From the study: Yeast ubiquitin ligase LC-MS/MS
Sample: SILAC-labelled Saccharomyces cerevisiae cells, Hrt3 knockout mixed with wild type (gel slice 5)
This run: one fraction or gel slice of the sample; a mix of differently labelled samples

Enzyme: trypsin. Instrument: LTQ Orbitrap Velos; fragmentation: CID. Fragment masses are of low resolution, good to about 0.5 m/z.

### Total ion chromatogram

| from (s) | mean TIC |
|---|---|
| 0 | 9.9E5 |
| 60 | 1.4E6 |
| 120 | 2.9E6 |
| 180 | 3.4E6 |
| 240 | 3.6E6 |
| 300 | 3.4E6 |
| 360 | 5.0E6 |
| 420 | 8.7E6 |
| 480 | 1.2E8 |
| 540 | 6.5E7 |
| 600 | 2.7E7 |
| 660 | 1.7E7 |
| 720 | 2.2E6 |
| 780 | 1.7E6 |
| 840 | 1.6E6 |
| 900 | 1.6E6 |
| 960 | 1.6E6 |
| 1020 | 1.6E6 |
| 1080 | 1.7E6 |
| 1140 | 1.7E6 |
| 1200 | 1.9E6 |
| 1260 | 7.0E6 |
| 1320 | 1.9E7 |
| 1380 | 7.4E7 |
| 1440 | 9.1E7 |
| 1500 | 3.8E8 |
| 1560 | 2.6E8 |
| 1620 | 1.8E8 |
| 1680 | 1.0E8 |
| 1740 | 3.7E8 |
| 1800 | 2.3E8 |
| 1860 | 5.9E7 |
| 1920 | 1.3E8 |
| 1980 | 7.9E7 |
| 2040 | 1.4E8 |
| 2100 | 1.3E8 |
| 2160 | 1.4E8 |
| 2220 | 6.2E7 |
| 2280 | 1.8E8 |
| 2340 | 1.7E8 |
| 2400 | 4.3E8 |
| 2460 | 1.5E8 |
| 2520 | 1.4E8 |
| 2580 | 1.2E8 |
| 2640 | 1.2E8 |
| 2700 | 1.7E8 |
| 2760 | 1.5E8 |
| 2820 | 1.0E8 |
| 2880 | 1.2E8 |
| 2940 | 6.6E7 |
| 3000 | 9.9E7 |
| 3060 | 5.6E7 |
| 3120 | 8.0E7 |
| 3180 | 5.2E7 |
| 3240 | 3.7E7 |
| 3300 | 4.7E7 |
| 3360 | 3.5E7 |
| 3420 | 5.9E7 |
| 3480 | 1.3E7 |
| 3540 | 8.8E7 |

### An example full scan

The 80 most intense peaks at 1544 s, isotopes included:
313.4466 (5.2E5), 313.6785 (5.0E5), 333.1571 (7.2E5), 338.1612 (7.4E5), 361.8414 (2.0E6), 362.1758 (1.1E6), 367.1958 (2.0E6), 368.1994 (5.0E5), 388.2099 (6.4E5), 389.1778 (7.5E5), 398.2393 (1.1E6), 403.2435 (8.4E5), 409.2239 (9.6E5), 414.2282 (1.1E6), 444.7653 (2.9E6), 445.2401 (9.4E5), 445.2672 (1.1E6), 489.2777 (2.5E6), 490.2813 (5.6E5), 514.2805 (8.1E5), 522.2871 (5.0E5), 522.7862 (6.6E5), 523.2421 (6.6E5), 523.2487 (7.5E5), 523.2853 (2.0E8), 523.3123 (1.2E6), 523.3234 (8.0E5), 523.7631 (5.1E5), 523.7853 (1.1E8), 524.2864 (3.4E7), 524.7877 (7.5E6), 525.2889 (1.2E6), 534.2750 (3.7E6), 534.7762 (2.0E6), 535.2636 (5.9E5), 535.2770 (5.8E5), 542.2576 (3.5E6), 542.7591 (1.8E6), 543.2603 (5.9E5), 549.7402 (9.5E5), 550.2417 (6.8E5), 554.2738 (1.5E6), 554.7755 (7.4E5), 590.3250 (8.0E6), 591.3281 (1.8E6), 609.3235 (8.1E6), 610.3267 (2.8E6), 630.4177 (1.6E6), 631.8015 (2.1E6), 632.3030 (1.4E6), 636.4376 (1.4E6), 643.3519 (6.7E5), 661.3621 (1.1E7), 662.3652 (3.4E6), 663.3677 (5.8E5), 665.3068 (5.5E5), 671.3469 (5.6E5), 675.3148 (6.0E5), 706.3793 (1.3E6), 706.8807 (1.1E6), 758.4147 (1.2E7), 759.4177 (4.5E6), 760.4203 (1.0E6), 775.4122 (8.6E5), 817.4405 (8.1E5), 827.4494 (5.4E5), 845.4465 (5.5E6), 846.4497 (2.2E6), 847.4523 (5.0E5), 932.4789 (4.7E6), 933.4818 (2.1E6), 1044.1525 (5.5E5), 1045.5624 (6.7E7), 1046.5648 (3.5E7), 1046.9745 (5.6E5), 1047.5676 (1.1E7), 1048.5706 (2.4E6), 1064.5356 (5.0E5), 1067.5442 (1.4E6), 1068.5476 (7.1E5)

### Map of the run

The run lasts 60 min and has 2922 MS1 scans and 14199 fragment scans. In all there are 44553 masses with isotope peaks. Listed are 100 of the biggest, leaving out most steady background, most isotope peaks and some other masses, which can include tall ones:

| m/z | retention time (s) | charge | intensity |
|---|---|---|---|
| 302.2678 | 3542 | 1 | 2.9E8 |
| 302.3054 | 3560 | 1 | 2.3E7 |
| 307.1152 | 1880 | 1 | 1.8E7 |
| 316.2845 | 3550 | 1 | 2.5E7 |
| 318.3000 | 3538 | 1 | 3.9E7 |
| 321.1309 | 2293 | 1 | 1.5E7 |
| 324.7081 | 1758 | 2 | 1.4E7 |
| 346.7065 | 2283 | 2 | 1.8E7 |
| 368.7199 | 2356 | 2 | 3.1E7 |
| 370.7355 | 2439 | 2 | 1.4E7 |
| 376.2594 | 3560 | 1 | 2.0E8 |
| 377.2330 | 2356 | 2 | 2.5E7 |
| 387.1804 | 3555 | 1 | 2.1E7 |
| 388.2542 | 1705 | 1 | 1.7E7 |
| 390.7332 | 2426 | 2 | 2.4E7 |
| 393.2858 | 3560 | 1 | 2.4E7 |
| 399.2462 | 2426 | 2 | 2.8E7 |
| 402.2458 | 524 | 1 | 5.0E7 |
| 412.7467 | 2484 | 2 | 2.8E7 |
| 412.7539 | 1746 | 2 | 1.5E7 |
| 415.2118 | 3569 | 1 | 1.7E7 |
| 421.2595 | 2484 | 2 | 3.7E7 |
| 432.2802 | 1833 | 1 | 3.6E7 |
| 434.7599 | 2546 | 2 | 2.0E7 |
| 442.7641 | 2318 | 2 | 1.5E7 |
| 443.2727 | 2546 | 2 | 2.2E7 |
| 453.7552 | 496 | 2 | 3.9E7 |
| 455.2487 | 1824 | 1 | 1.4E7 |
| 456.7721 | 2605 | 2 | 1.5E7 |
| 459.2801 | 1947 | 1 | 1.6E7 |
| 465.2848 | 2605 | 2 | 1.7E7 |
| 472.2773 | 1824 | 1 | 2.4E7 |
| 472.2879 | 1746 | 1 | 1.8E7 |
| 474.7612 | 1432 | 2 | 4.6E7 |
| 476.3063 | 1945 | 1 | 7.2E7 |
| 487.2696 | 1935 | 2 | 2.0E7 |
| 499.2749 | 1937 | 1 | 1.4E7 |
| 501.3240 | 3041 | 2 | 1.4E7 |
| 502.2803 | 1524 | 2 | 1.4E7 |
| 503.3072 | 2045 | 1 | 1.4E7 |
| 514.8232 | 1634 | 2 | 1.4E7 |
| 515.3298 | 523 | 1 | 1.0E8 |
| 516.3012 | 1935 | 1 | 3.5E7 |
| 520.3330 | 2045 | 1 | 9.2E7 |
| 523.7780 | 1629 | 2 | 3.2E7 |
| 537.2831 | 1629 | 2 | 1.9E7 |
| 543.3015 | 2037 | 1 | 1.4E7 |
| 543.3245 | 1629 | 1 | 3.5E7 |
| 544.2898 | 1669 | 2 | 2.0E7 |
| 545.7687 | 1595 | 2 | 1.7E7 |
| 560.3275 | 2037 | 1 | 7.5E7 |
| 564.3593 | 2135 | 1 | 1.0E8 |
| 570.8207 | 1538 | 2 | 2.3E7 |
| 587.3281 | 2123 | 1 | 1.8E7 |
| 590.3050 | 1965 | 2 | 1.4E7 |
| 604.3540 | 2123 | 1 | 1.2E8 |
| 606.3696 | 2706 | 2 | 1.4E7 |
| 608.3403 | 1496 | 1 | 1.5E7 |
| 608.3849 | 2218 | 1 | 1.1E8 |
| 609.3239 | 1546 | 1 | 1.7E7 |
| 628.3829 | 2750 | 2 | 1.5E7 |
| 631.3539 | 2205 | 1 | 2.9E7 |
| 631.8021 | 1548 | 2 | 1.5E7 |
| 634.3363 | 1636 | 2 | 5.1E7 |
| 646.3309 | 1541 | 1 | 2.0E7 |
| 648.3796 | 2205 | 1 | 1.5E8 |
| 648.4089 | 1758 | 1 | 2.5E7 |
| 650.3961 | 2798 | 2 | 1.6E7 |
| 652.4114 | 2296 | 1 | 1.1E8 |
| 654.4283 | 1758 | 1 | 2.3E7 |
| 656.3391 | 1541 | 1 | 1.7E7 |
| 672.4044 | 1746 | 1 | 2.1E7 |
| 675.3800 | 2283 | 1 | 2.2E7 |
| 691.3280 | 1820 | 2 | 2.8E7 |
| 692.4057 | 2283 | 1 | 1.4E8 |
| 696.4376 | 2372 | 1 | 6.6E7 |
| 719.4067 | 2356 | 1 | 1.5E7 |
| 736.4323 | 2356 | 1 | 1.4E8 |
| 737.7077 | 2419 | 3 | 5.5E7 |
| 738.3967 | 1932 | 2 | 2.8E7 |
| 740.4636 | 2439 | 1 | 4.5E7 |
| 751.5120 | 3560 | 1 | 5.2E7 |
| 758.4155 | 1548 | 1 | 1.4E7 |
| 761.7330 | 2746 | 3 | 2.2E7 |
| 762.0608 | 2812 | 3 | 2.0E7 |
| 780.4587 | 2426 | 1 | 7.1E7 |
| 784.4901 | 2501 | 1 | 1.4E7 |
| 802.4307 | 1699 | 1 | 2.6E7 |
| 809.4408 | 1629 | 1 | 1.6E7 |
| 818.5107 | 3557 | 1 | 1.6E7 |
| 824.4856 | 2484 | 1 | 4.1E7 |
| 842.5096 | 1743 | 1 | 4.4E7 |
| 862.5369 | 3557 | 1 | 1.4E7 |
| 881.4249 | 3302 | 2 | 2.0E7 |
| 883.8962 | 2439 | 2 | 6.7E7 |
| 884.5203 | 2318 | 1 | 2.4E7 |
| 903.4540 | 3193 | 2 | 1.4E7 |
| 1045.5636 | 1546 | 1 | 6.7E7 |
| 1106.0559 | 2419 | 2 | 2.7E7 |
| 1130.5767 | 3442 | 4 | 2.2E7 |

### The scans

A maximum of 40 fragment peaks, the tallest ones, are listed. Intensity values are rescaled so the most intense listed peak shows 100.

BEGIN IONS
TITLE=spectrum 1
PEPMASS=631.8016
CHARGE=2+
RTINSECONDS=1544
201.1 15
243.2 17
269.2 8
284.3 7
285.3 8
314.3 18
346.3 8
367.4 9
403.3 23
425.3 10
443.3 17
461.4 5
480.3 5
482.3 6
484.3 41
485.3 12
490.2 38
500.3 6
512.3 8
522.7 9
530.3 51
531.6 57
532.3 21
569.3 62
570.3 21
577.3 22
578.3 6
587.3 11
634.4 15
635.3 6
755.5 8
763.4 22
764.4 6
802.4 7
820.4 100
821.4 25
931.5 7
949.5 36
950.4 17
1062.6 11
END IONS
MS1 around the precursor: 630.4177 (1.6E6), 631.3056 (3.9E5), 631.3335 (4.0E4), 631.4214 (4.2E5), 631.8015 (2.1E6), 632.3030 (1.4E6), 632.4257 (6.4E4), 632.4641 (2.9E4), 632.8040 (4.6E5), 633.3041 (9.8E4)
Peak identities:
ion	m/z
b2	201.1
b3	314.3
y4	346.3
y5	403.3
b4-18	425.3
b4	443.3
b5-18	482.3
y6	490.2
b5	500.3
y12(2+)	531.6
y7	577.3
y7 iso1	578.3
y8	634.4
y8 iso1	635.3
b8-18	755.5
y9	763.4
y9 iso1	764.4
y10-18	802.4
y10	820.4
y10 iso1	821.4
y11-18	931.5
y11	949.5
y11 iso1	950.4
y12	1062.6
Peptide: SLLEGEGSSGGGGR
Chance of being right: 99%
Protein: Keratin, type I cytoskeletal 10 (KRT10, P13645, Homo sapiens) (or a close relative), a common contaminant

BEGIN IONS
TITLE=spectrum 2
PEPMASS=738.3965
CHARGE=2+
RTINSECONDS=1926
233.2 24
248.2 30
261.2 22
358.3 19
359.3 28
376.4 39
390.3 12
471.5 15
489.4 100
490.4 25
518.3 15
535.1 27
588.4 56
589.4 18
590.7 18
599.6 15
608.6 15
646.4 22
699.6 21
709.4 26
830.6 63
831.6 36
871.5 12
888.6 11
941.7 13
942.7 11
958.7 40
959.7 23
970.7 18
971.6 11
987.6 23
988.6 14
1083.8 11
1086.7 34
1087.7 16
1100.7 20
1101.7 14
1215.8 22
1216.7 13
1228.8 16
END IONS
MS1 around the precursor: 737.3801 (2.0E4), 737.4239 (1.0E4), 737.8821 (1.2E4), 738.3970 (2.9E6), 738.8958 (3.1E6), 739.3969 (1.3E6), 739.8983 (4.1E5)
Peak identities:
ion	m/z
a2	233.2
y2	248.2
b2	261.2
y3-18	358.3
y3	376.4
b3	390.3
y4	489.4
b4	518.3
y5	588.4
y5 iso1	589.4
y10(2+)	608.6
b5	646.4
y7	830.6
y7 iso1	831.6
b7-17	871.5
b7	888.6
y8-17	941.7
y8	958.7
y8 iso1	959.7
b8	987.6
b8 iso1	988.6
y9	1086.7
y9 iso1	1087.7
b9	1100.7
b9 iso1	1101.7
y10	1215.8
y10 iso1	1216.7
b10	1228.8
Peptide: FLEQQNQVLQTK
Chance of being right: 99%
Protein: Keratin, type II cytoskeletal 2 epidermal (KRT2, P35908, Homo sapiens) (or a close relative), a common contaminant

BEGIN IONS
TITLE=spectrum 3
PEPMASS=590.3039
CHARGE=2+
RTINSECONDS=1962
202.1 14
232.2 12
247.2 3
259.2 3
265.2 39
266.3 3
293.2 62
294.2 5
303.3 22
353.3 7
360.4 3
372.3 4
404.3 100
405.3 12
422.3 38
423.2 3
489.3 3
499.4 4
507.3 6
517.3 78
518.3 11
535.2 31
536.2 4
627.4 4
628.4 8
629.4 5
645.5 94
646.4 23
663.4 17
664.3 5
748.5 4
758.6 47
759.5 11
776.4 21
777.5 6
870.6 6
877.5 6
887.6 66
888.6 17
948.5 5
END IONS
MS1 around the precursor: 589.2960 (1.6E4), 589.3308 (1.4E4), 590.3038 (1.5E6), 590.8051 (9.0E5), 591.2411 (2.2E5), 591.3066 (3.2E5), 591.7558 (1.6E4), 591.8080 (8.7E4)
Peak identities:
ion	m/z
y2	232.2
y5(2+)	259.2
a2	265.2
b2	293.2
y3	303.3
y4	404.3
y4 iso1	405.3
b3	422.3
b3 iso1	423.2
y5-18	499.4
a4	507.3
y5	517.3
y5 iso1	518.3
b4	535.2
b4 iso1	536.2
y6-18	627.4
y6-17	628.4
y6	645.5
y6 iso1	646.4
b5	663.4
b5 iso1	664.3
a6	748.5
y7	758.6
y7 iso1	759.5
b6	776.4
b6 iso1	777.5
y8-17	870.6
b7	877.5
y8	887.6
y8 iso1	888.6
b8	948.5
Peptide: YEELQITAGR
Chance of being right: 99%
Protein: Keratin, type II cytoskeletal 1 (KRT1, P04264, Homo sapiens) (or a close relative), a common contaminant

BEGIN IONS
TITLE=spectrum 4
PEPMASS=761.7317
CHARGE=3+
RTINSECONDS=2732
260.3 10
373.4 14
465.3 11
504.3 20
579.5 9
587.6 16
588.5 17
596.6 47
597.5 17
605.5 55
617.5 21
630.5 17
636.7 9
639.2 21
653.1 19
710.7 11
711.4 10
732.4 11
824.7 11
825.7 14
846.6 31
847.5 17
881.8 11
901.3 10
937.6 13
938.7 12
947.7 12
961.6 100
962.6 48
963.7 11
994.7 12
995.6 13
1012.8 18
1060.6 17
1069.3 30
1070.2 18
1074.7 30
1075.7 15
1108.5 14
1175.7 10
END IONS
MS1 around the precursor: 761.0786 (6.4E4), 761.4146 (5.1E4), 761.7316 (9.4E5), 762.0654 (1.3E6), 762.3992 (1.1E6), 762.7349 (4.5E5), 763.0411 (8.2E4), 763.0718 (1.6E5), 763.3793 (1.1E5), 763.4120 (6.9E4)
Peak identities:
ion	m/z
y2	260.3
y3	373.4
b4	465.3
y4	504.3
y10-18(2+)	579.5
y10(2+)	588.5
b11-18(2+)	596.6
b11(2+)	605.5
y5	617.5
b12-18(2+) or y17(3+)	653.1
y6	732.4
y7	846.6
y7 iso1	847.5
b8	937.6
y8	961.6
y8 iso1	962.6
b9	994.7
b18(2+)	1012.8
b19(2+)	1069.3
y9	1074.7
y9 iso1	1075.7
b10	1108.5
y10	1175.7
Peptide: IITHPNFNGNTLDNDIMLIK
Chance of being right: 99%
Protein: Trypsin (P00761, Sus scrofa), a common contaminant

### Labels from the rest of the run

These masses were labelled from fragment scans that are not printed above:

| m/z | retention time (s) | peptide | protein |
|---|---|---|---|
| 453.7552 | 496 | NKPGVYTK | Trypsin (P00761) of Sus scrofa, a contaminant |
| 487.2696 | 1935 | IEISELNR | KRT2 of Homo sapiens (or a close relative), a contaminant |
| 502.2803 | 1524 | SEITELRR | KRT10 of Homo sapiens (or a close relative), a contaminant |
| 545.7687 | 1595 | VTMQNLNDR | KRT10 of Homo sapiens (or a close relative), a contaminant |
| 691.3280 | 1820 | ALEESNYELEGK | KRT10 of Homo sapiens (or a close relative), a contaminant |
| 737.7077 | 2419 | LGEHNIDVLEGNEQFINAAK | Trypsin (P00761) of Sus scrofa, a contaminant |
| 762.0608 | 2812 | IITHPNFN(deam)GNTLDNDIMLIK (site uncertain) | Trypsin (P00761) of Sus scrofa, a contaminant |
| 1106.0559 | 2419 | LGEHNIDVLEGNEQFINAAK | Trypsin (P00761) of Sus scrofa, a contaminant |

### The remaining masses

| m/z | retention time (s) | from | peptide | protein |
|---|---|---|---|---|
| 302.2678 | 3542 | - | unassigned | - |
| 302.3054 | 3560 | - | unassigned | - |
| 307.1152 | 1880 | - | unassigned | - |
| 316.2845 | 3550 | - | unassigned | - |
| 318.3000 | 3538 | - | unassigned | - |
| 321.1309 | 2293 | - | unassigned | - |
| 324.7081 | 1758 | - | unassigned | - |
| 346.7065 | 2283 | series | likely an ethoxylated polymer, in a series 44.026 Da apart in neutral mass | - |
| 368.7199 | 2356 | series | likely an ethoxylated polymer, in a series 44.026 Da apart in neutral mass | - |
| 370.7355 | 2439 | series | likely an ethoxylated polymer, in a series 44.026 Da apart in neutral mass | - |
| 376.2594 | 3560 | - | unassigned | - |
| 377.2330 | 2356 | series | likely an ethoxylated polymer, in a series 44.026 Da apart in neutral mass | - |
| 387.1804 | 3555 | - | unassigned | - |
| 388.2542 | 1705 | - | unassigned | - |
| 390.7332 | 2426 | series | likely an ethoxylated polymer, in a series 44.026 Da apart in neutral mass | - |
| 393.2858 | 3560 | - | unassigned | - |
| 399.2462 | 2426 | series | likely an ethoxylated polymer, in a series 44.026 Da apart in neutral mass | - |
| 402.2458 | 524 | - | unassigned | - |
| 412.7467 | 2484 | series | likely an ethoxylated polymer, in a series 44.026 Da apart in neutral mass | - |
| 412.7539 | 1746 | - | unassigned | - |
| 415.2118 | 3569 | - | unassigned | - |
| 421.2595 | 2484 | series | likely an ethoxylated polymer, in a series 44.026 Da apart in neutral mass | - |
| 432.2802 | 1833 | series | likely an ethoxylated polymer, in a series 44.026 Da apart in neutral mass | - |
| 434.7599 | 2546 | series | likely an ethoxylated polymer, in a series 44.026 Da apart in neutral mass | - |
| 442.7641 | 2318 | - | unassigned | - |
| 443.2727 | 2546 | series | likely an ethoxylated polymer, in a series 44.026 Da apart in neutral mass | - |
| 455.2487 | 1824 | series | likely an ethoxylated polymer, in a series 44.026 Da apart in neutral mass | - |
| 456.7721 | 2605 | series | likely an ethoxylated polymer, in a series 44.026 Da apart in neutral mass | - |
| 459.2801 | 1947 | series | likely an ethoxylated polymer, in a series 44.026 Da apart in neutral mass | - |
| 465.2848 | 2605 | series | likely an ethoxylated polymer, in a series 44.026 Da apart in neutral mass | - |
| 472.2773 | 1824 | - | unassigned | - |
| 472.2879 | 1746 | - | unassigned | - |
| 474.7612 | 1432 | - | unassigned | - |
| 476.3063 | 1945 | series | likely an ethoxylated polymer, in a series 44.026 Da apart in neutral mass | - |
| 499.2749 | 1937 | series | likely an ethoxylated polymer, in a series 44.026 Da apart in neutral mass | - |
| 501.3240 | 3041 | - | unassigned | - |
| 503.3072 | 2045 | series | likely an ethoxylated polymer, in a series 44.026 Da apart in neutral mass | - |
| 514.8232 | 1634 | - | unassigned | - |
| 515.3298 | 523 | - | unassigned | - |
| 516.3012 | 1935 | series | likely an ethoxylated polymer, in a series 44.026 Da apart in neutral mass | - |
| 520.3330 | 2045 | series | likely an ethoxylated polymer, in a series 44.026 Da apart in neutral mass | - |
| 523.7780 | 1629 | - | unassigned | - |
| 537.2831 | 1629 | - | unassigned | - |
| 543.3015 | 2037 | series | likely an ethoxylated polymer, in a series 44.026 Da apart in neutral mass | - |
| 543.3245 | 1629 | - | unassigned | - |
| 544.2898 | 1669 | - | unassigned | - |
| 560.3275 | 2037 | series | likely an ethoxylated polymer, in a series 44.026 Da apart in neutral mass | - |
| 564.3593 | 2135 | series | likely an ethoxylated polymer, in a series 44.026 Da apart in neutral mass | - |
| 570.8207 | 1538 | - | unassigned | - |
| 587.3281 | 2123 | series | likely an ethoxylated polymer, in a series 44.026 Da apart in neutral mass | - |
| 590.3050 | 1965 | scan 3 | YEELQITAGR | KRT1 of Homo sapiens (or a close relative), a contaminant |
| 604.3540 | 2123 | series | likely an ethoxylated polymer, in a series 44.026 Da apart in neutral mass | - |
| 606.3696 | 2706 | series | likely an ethoxylated polymer, in a series 44.026 Da apart in neutral mass | - |
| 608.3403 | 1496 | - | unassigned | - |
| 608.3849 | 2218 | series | likely an ethoxylated polymer, in a series 44.026 Da apart in neutral mass | - |
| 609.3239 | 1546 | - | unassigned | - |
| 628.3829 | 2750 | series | likely an ethoxylated polymer, in a series 44.026 Da apart in neutral mass | - |
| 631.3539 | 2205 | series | likely an ethoxylated polymer, in a series 44.026 Da apart in neutral mass | - |
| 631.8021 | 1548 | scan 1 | SLLEGEGSSGGGGR | KRT10 of Homo sapiens (or a close relative), a contaminant |
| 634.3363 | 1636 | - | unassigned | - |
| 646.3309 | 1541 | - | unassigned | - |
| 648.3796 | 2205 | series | likely an ethoxylated polymer, in a series 44.026 Da apart in neutral mass | - |
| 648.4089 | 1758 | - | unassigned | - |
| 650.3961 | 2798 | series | likely an ethoxylated polymer, in a series 44.026 Da apart in neutral mass | - |
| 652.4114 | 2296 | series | likely an ethoxylated polymer, in a series 44.026 Da apart in neutral mass | - |
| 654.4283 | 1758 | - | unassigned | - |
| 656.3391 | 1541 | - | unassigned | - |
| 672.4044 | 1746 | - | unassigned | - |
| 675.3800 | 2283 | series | likely an ethoxylated polymer, in a series 44.026 Da apart in neutral mass | - |
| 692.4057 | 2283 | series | likely an ethoxylated polymer, in a series 44.026 Da apart in neutral mass | - |
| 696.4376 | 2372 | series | likely an ethoxylated polymer, in a series 44.026 Da apart in neutral mass | - |
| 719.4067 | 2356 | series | likely an ethoxylated polymer, in a series 44.026 Da apart in neutral mass | - |
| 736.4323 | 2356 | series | likely an ethoxylated polymer, in a series 44.026 Da apart in neutral mass | - |
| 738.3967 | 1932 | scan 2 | FLEQQNQVLQTK | KRT2 of Homo sapiens (or a close relative), a contaminant |
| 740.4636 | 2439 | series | likely an ethoxylated polymer, in a series 44.026 Da apart in neutral mass | - |
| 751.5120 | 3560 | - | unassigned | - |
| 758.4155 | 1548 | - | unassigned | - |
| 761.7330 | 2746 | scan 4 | IITHPNFNGNTLDNDIMLIK | Trypsin (P00761) of Sus scrofa, a contaminant |
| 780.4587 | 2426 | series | likely an ethoxylated polymer, in a series 44.026 Da apart in neutral mass | - |
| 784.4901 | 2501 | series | likely an ethoxylated polymer, in a series 44.026 Da apart in neutral mass | - |
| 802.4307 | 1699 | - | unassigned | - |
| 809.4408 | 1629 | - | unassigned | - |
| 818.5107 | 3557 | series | likely an ethoxylated polymer, in a series 44.026 Da apart in neutral mass | - |
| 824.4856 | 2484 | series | likely an ethoxylated polymer, in a series 44.026 Da apart in neutral mass | - |
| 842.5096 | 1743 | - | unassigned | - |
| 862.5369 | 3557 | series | likely an ethoxylated polymer, in a series 44.026 Da apart in neutral mass | - |
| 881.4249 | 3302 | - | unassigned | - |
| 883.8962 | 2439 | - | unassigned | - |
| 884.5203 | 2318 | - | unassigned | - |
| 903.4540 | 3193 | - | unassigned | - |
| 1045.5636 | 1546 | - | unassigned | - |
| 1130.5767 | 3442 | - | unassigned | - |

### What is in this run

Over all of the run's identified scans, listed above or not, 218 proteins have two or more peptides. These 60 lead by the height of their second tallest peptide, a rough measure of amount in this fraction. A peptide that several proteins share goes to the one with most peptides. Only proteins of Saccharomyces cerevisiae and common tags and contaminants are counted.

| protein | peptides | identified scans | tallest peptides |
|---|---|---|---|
| Trypsin (P00761, Sus scrofa), a common contaminant | 22 | 138 | 2.0E8 1.3E8 5.5E7 |
| Keratin, type II cytoskeletal 2 epidermal (KRT2, P35908, Homo sapiens), a common contaminant | 54 | 104 | 2.8E7 2.0E7 1.5E7 |
| Keratin, type I cytoskeletal 10 (KRT10, P13645, Homo sapiens), a common contaminant | 42 | 130 | 2.8E7 1.7E7 1.6E7 |
| Keratin, type II cytoskeletal 1 (KRT1, P04264, Homo sapiens), a common contaminant | 47 | 107 | 1.4E7 1.4E7 1.4E7 |
| Ubiquitin-ribosomal protein eL40A fusion protein (RPL40A, P0CH08) (or a close relative) | 5 | 99 | 2.2E7 1.3E7 4.0E6 |
| Large ribosomal subunit protein uL3 (RPL3, P14126) | 36 | 140 | 1.4E7 1.1E7 9.9E6 |
| Actin (ACT1, P60010) | 24 | 83 | 1.8E7 7.7E6 4.4E6 |
| Elongation factor 1-alpha (TEF1, P02994) | 22 | 53 | 6.3E6 6.3E6 4.5E6 |
| Pyruvate decarboxylase isozyme 1 (PDC1, P06169) | 20 | 37 | 4.6E6 4.5E6 1.9E6 |
| Nicotinamide/nicotinic acid mononucleotide adenylyltransferase 1 (NMA1, Q06178) | 20 | 75 | 4.6E6 4.3E6 3.5E6 |
| Alcohol dehydrogenase 1 (ADH1, P00330) | 19 | 33 | 6.0E6 4.0E6 3.9E6 |
| RNA-binding protein SRO9 (SRO9, P25567) | 25 | 106 | 6.0E6 3.9E6 3.8E6 |
| Keratin, type I cytoskeletal 9 (KRT9, P35527, Homo sapiens), a common contaminant | 32 | 57 | 3.9E6 3.3E6 2.1E6 |
| Keratin, type II cytoskeletal 5 (KRT5, P13647, Homo sapiens), a common contaminant | 25 | 50 | 3.9E6 2.7E6 2.5E6 |
| Keratin, type I cytoskeletal 16 (KRT16, P08779, Homo sapiens), a common contaminant | 23 | 37 | 2.6E6 2.6E6 1.3E6 |
| Enolase 2 (ENO2, P00925) | 25 | 46 | 3.7E6 2.5E6 2.2E6 |
| Elongation factor 1-gamma 2 (TEF4, P36008) | 17 | 26 | 3.1E6 2.3E6 2.1E6 |
| Large ribosomal subunit protein uL15 (RPL28, P02406) | 8 | 15 | 2.7E6 2.2E6 1.2E6 |
| Adenosylhomocysteinase (SAH1, P39954) | 20 | 39 | 2.3E6 2.1E6 1.5E6 |
| Phosphoglycerate kinase (PGK1, P00560) | 25 | 35 | 2.4E6 2.0E6 1.8E6 |
| Homocysteine/cysteine synthase (MET17, P06106) | 18 | 35 | 3.2E6 1.9E6 1.2E6 |
| Fructose-bisphosphate aldolase (FBA1, P14540) | 15 | 25 | 2.1E6 1.9E6 1.1E6 |
| Small ribosomal subunit protein uS10 (RPS20, P38701) | 6 | 10 | 2.3E6 1.9E6 1.3E6 |
| Glyceraldehyde-3-phosphate dehydrogenase 3 (TDH3, P00359) | 20 | 36 | 2.9E6 1.8E6 1.8E6 |
| Glycerol-3-phosphate dehydrogenase [NAD(+)] 2, mitochondrial (GPD2, P41911) | 21 | 61 | 1.9E6 1.6E6 1.4E6 |
| Ribonucleoside-diphosphate reductase small chain 1 (RNR2, P09938) | 17 | 38 | 2.0E6 1.4E6 1.0E6 |
| Small ribosomal subunit protein uS3 (RPS3, P05750) | 9 | 37 | 1.8E6 1.3E6 1.3E6 |
| Uncharacterized protein YHR097C (YHR097C, P38809) | 16 | 34 | 1.7E6 1.3E6 1.1E6 |
| Farnesyl pyrophosphate synthase (ERG20, P08524) | 13 | 21 | 1.4E6 1.2E6 7.9E5 |
| Pleckstrin homology domain protein OPY1 (OPY1, P38271) | 17 | 63 | 1.3E6 1.1E6 9.0E5 |
| Elongation factor 1-gamma 1 (CAM1, P29547) | 17 | 32 | 2.3E6 1.1E6 8.1E5 |
| ATP-dependent RNA helicase eIF4A (TIF1, P10081) | 15 | 23 | 1.2E6 1.1E6 9.7E5 |
| Small ribosomal subunit protein eS4B (RPS4B, P0CX36) | 16 | 24 | 1.8E6 1.0E6 9.8E5 |
| Keratin, type II cytoskeletal 6A (KRT6A, P02538, Homo sapiens), a common contaminant | 10 | 17 | 1.1E6 9.7E5 8.1E5 |
| 6-phosphogluconate dehydrogenase, decarboxylating 1 (GND1, P38720) | 25 | 35 | 1.5E6 9.4E5 8.9E5 |
| Glutamine synthetase (GLN1, P32288) | 13 | 20 | 1.8E6 8.8E5 5.7E5 |
| Keratin, type I cytoskeletal 14 (KRT14, P02533, Homo sapiens), a common contaminant | 13 | 21 | 6.8E6 8.7E5 8.4E5 |
| Reticulon-like protein 1 (RTN1, Q04947) | 13 | 16 | 7.8E5 7.8E5 6.1E5 |
| SEC14 cytosolic factor (SEC14, P24280) | 13 | 17 | 1.2E6 7.7E5 3.8E5 |
| Serine/threonine-protein kinase HRK1 (HRK1, Q08732) | 10 | 14 | 9.3E5 7.4E5 5.6E5 |
| Mitochondrial metal transporter 1 (MMT1, Q03218) | 10 | 16 | 7.6E5 7.2E5 3.3E5 |
| LAS seventeen-binding protein 1 (LSB1, P53281) | 5 | 6 | 6.9E5 6.6E5 6.0E5 |
| D-3-phosphoglycerate dehydrogenase 1 (SER3, P40054) | 16 | 34 | 6.0E5 6.0E5 5.9E5 |
| S-adenosylmethionine synthase 1 (SAM1, P10659) | 8 | 9 | 6.9E5 6.0E5 5.1E5 |
| Large ribosomal subunit protein eL19A (RPL19A, P0CX82) | 7 | 7 | 7.5E5 5.5E5 3.8E5 |
| Pyruvate kinase 1 (CDC19, P00549) | 15 | 19 | 5.2E5 5.1E5 3.4E5 |
| Small ribosomal subunit protein eS7A (RPS7A, P26786) | 7 | 12 | 6.1E5 5.1E5 5.0E5 |
| Ribonucleoside-diphosphate reductase small chain 2 (RNR4, P49723) | 11 | 13 | 5.5E5 5.0E5 2.0E5 |
| Small ribosomal subunit protein RACK1 (ASC1, P38011) | 11 | 13 | 7.8E5 4.6E5 2.4E5 |
| [PSI+] inducibility protein 3 (PIN3, Q06449) | 3 | 3 | 1.2E6 4.6E5 3.5E5 |
| Ketol-acid reductoisomerase, mitochondrial (ILV5, P06168) | 15 | 21 | 4.9E5 4.5E5 4.0E5 |
| Orotidine 5'-phosphate decarboxylase (URA3, P03962) | 9 | 16 | 4.7E5 4.4E5 3.4E5 |
| Large ribosomal subunit protein uL4A (RPL4A, P10664) | 10 | 15 | 1.3E6 4.2E5 4.0E5 |
| Low specificity L-threonine aldolase (GLY1, P37303) | 9 | 15 | 8.4E5 4.2E5 3.5E5 |
| V-type proton ATPase subunit H (VMA13, P41807) | 21 | 41 | 7.7E5 4.1E5 3.9E5 |
| Squalene synthase ERG9 (ERG9, P29704) | 15 | 22 | 7.8E5 4.1E5 3.9E5 |
| Carbon catabolite-derepressing protein kinase (SNF1, P06782) | 12 | 22 | 5.7E5 4.1E5 4.1E5 |
| [PIN+] prion protein RNQ1 (RNQ1, P25367) | 6 | 14 | 7.6E5 4.1E5 3.5E5 |
| Protein BMH1 (BMH1, P29311) | 14 | 21 | 7.1E5 4.0E5 3.5E5 |
| 26S proteasome regulatory subunit RPN7 (RPN7, Q06103) | 13 | 20 | 3.8E5 3.7E5 2.8E5 |